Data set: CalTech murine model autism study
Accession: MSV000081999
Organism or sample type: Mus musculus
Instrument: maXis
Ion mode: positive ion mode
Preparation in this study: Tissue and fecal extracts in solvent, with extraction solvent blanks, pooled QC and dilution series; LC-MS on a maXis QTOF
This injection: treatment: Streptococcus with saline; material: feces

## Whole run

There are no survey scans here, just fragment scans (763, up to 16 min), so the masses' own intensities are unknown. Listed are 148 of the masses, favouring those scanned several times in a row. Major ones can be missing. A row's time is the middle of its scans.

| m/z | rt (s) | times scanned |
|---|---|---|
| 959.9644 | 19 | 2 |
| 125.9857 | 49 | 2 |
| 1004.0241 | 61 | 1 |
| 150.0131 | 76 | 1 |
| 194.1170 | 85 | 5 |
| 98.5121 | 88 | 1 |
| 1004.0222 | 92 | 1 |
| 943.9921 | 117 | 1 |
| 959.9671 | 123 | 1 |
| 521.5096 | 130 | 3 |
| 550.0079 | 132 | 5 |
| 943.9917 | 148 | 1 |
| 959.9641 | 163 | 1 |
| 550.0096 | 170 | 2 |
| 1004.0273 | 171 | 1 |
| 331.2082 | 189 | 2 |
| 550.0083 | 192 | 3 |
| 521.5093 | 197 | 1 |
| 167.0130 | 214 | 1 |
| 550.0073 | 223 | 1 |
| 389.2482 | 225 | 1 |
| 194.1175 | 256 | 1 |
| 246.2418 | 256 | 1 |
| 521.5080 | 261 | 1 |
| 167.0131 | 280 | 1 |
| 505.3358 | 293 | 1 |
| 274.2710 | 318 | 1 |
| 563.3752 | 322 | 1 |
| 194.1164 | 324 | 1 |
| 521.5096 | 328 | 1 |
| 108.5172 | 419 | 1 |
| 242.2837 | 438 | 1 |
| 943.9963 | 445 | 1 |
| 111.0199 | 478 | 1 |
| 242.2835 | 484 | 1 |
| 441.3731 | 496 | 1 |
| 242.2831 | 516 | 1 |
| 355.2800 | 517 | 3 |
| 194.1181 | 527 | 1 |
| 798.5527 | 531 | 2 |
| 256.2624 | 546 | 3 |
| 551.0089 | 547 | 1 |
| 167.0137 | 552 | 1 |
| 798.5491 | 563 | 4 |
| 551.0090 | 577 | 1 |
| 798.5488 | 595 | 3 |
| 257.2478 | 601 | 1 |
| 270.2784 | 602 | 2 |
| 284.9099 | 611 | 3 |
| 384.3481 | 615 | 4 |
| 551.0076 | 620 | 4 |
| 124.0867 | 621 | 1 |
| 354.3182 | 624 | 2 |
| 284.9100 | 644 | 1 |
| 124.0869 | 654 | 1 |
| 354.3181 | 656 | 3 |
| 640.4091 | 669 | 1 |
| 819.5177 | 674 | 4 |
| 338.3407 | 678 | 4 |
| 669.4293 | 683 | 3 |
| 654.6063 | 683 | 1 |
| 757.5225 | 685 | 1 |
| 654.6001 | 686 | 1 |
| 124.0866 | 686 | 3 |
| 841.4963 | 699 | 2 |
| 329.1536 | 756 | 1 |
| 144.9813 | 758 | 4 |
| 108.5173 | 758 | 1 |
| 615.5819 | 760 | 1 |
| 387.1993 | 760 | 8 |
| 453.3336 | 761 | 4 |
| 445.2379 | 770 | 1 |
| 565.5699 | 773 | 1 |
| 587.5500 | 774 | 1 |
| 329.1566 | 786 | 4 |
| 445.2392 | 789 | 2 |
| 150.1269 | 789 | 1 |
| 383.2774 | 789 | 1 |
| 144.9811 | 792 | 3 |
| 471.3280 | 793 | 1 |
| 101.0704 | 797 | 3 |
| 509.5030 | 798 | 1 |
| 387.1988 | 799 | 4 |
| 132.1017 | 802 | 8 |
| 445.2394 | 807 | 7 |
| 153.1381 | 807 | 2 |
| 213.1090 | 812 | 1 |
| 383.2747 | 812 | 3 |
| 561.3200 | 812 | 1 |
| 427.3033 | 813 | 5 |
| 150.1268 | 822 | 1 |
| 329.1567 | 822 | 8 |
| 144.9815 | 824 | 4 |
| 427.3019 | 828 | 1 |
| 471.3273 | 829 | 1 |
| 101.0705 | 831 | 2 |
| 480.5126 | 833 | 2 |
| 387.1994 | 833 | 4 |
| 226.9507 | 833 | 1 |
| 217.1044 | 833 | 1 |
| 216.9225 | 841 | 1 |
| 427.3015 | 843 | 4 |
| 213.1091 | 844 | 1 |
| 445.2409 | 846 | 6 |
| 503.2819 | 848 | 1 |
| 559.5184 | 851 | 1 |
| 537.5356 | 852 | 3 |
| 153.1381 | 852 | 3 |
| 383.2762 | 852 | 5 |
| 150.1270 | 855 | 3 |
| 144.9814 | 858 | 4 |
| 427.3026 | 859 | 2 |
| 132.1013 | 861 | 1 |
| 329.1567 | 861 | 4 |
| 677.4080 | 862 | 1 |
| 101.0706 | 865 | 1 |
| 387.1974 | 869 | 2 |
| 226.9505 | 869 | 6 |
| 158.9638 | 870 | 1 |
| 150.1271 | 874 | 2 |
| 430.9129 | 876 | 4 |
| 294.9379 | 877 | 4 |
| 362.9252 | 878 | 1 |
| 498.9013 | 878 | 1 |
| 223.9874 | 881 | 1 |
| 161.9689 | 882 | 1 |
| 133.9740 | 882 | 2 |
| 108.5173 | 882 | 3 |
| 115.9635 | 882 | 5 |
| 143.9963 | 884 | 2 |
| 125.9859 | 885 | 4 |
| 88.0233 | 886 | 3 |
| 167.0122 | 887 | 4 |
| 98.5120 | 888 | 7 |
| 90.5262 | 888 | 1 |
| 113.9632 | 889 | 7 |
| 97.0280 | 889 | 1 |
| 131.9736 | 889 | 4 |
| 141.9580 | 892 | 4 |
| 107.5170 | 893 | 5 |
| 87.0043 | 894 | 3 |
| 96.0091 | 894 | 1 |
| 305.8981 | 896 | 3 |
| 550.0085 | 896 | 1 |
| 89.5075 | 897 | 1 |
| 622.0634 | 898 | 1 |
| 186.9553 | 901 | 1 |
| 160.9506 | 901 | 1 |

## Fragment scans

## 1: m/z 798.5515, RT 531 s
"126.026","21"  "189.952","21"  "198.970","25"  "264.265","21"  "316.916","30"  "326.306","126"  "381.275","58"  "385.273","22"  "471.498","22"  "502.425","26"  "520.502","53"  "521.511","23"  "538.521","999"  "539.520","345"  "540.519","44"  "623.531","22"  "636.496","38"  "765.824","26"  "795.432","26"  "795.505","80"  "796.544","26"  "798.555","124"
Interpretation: Fragments: 539.520 C38H67O+, 538.521 C34H68NO3+, 326.306 C20H40NO2+. Ion C40H81NO12P+, likely [M+H]+ of C40H80NO12P; structure open. Likely class: Sphingolipids.

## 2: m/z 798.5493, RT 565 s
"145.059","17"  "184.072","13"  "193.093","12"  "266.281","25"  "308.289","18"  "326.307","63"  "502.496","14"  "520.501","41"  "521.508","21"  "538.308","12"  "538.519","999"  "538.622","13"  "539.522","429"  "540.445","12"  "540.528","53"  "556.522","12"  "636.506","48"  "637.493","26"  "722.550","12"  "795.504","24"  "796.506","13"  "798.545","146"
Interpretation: Assigned product ions: 538.519 C34H68NO3+, 326.307 C20H40NO2+. Ion C40H81NO12P+, likely [M+H]+ of C40H80NO12P; structure open. Likely class: Sphingolipids.

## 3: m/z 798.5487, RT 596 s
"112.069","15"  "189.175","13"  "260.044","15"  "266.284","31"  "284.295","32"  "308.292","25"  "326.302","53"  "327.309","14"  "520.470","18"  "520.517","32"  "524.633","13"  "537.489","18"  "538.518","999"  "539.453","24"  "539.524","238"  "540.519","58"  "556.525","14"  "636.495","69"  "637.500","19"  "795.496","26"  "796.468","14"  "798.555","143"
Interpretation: Peaks explained: 636.495 C34H71NO7P+, 538.518 C34H68NO3+. Ion C40H81NO12P+, likely [M+H]+ of C40H80NO12P; structure open. Likely class: Sphingolipids.

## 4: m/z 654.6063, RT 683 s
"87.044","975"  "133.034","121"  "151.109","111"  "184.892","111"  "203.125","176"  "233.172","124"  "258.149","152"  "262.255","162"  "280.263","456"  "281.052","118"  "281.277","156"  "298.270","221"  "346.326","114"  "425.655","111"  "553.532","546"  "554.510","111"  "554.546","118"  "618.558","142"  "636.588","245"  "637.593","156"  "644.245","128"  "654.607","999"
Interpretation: Tentatively the lipid Cer 40:1;O4 (C40H79NO5, [M+H]+). This scan alone may not settle the call.

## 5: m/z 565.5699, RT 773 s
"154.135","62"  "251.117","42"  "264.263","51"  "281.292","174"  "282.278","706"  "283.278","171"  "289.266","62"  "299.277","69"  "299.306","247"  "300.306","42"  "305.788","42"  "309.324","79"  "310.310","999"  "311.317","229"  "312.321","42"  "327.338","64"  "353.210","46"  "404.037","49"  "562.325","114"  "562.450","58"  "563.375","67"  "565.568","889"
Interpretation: [M+H]+ of C36H72N2O2; a weak lead is N-[2-(hexadecanoylamino)ethyl]octadecanamide, CCCCCCCCCCCCCCCCCC(=O)NCCNC(=O)CCCCCCCCCCCCCCC or something close to it. This scan alone may not settle the call.

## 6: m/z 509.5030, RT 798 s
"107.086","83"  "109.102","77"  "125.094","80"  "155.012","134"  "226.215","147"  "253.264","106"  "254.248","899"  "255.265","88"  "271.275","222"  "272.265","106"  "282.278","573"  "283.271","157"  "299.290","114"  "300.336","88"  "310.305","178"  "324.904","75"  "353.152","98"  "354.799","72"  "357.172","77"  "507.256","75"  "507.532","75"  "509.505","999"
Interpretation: [M+H]+ of C32H64N2O2; a weak lead is N-[2-(tetradecanoylamino)ethyl]hexadecanamide, CCCCCCCCCCCCCCCC(=O)NCCNC(=O)CCCCCCCCCCCCC or something close to it. This scan alone may not settle the call.

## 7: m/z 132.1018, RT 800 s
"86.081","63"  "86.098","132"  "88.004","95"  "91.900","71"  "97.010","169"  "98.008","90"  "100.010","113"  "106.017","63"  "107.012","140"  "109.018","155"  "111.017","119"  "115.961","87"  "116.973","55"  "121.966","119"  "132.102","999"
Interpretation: Ion C6H14NO2+, likely [M+H]+ of C6H13NO2; structure open.

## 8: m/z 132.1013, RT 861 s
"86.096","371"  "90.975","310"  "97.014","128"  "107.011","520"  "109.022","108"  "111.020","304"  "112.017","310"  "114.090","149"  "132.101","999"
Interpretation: Precursor loses H2O to 114.090, CH2O2 to 86.096. Assigned ions: 114.090 C6H12NO+, 86.096 C5H12N+. Ion C6H14NO2+, likely [M+H]+ of C6H13NO2; structure open. Much of the strong signal is not assigned to this ion.

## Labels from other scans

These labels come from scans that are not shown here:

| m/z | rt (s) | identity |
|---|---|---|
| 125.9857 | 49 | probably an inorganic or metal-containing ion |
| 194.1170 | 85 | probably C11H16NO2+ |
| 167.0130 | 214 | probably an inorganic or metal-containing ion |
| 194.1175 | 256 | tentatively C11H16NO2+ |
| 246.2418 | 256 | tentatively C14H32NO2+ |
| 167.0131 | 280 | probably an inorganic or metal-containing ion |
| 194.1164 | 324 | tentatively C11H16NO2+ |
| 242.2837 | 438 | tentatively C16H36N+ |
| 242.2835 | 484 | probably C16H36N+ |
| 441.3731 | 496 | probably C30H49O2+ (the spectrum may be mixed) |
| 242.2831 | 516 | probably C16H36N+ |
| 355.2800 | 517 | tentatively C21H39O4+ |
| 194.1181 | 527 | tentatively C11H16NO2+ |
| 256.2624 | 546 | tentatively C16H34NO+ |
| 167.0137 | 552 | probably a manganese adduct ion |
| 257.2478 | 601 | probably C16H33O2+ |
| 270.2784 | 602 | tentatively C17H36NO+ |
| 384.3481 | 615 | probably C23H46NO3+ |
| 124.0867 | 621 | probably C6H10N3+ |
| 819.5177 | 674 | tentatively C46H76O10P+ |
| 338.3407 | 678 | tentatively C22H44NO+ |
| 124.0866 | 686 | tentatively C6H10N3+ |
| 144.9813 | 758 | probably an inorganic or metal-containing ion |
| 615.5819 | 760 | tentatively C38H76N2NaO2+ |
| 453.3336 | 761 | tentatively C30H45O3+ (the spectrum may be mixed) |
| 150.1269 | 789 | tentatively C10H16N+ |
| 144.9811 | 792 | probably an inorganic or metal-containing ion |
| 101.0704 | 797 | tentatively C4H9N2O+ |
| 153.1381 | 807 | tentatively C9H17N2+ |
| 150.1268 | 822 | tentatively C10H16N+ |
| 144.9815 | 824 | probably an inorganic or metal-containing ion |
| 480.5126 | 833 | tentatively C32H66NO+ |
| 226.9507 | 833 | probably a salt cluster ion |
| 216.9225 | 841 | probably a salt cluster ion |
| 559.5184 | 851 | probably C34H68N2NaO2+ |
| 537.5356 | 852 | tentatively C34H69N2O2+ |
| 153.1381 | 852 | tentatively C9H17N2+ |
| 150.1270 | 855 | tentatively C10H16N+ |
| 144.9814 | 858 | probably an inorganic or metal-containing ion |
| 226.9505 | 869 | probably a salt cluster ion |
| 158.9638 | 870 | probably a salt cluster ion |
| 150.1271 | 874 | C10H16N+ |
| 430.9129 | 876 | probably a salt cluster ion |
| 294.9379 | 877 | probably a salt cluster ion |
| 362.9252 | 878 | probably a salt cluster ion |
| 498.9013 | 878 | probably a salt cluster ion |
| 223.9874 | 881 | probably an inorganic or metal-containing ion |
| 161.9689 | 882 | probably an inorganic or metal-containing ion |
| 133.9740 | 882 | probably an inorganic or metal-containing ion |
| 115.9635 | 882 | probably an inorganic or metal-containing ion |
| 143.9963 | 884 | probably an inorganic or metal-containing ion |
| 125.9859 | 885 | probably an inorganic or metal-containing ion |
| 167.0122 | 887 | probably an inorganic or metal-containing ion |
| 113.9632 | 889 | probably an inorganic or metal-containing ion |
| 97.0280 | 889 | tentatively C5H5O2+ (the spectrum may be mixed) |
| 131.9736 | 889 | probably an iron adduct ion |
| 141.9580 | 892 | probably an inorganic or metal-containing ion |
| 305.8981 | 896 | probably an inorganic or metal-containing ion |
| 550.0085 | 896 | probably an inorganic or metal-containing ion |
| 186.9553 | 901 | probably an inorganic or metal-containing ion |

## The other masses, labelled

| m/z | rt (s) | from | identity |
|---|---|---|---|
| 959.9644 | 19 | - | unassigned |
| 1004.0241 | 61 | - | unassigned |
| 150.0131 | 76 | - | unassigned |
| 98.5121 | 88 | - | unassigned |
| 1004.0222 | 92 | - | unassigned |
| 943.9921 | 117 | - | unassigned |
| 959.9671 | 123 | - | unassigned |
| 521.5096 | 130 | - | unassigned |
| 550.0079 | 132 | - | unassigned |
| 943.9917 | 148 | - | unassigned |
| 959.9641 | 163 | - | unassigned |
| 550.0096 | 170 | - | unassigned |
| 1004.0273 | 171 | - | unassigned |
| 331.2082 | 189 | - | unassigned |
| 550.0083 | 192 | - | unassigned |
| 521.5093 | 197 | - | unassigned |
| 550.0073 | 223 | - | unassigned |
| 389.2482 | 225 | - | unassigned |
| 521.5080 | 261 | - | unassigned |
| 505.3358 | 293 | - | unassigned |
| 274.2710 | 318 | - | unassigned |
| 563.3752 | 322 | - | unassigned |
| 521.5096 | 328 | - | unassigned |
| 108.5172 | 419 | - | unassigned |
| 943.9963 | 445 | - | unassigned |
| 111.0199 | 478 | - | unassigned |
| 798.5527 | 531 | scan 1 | probably C40H80NO12P [M+H]+ |
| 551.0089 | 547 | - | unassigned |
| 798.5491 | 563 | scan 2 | probably C40H80NO12P [M+H]+ |
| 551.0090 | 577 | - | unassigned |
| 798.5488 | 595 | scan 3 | probably C40H80NO12P [M+H]+ |
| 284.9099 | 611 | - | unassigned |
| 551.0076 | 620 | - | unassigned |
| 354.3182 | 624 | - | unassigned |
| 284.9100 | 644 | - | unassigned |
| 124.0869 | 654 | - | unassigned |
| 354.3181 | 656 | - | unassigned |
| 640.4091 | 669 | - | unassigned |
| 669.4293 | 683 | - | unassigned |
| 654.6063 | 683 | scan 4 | tentatively Cer 40:1;O4, C40H79NO5 [M+H]+ |
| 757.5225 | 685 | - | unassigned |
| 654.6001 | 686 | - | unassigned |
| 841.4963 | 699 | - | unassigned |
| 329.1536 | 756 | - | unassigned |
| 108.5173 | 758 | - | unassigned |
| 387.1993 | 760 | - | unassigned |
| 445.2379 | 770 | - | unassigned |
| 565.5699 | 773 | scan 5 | tentatively N-[2-(hexadecanoylamino)ethyl]octadecanamide or an isomer, C36H72N2O2 [M+H]+, usually a lab contaminant |
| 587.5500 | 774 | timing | probably [M+Na]+ of the molecule that gives 565.5699 (tentatively N-[2-(hexadecanoylamino)ethyl]octadecanamide or an isomer), usually a lab contaminant |
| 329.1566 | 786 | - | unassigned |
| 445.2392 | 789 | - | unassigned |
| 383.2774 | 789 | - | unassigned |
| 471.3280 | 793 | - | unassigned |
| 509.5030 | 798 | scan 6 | tentatively N-[2-(tetradecanoylamino)ethyl]hexadecanamide or an isomer, C32H64N2O2 [M+H]+, usually a lab contaminant |
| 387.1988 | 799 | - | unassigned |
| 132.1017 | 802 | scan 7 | probably C6H13NO2 [M+H]+ |
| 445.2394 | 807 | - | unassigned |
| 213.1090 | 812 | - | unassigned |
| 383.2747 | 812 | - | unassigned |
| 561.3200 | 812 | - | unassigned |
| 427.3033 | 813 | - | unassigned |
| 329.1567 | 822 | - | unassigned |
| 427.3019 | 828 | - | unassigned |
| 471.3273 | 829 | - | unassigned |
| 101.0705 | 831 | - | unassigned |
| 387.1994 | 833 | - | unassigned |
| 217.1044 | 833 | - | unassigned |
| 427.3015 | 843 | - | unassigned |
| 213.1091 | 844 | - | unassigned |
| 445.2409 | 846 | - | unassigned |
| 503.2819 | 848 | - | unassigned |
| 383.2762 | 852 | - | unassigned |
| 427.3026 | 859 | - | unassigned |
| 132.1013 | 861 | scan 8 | probably C6H13NO2 [M+H]+ (the spectrum may be mixed) |
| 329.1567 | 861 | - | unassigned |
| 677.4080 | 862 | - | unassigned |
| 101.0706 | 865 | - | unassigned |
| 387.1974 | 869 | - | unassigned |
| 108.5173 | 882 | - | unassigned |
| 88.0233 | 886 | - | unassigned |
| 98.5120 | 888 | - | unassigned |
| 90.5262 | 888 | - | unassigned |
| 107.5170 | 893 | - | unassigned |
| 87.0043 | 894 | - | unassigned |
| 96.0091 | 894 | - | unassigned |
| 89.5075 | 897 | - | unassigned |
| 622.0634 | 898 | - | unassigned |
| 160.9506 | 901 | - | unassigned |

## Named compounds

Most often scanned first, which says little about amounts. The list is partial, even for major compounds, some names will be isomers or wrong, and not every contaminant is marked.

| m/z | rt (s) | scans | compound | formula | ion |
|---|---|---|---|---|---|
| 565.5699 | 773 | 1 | tentatively N-[2-(hexadecanoylamino)ethyl]octadecanamide or an isomer, usually a lab contaminant | C36H72N2O2 | [M+H]+ |
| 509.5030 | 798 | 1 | tentatively N-[2-(tetradecanoylamino)ethyl]hexadecanamide or an isomer, usually a lab contaminant | C32H64N2O2 | [M+H]+ |
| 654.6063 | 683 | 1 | tentatively Cer 40:1;O4 | C40H79NO5 | [M+H]+ |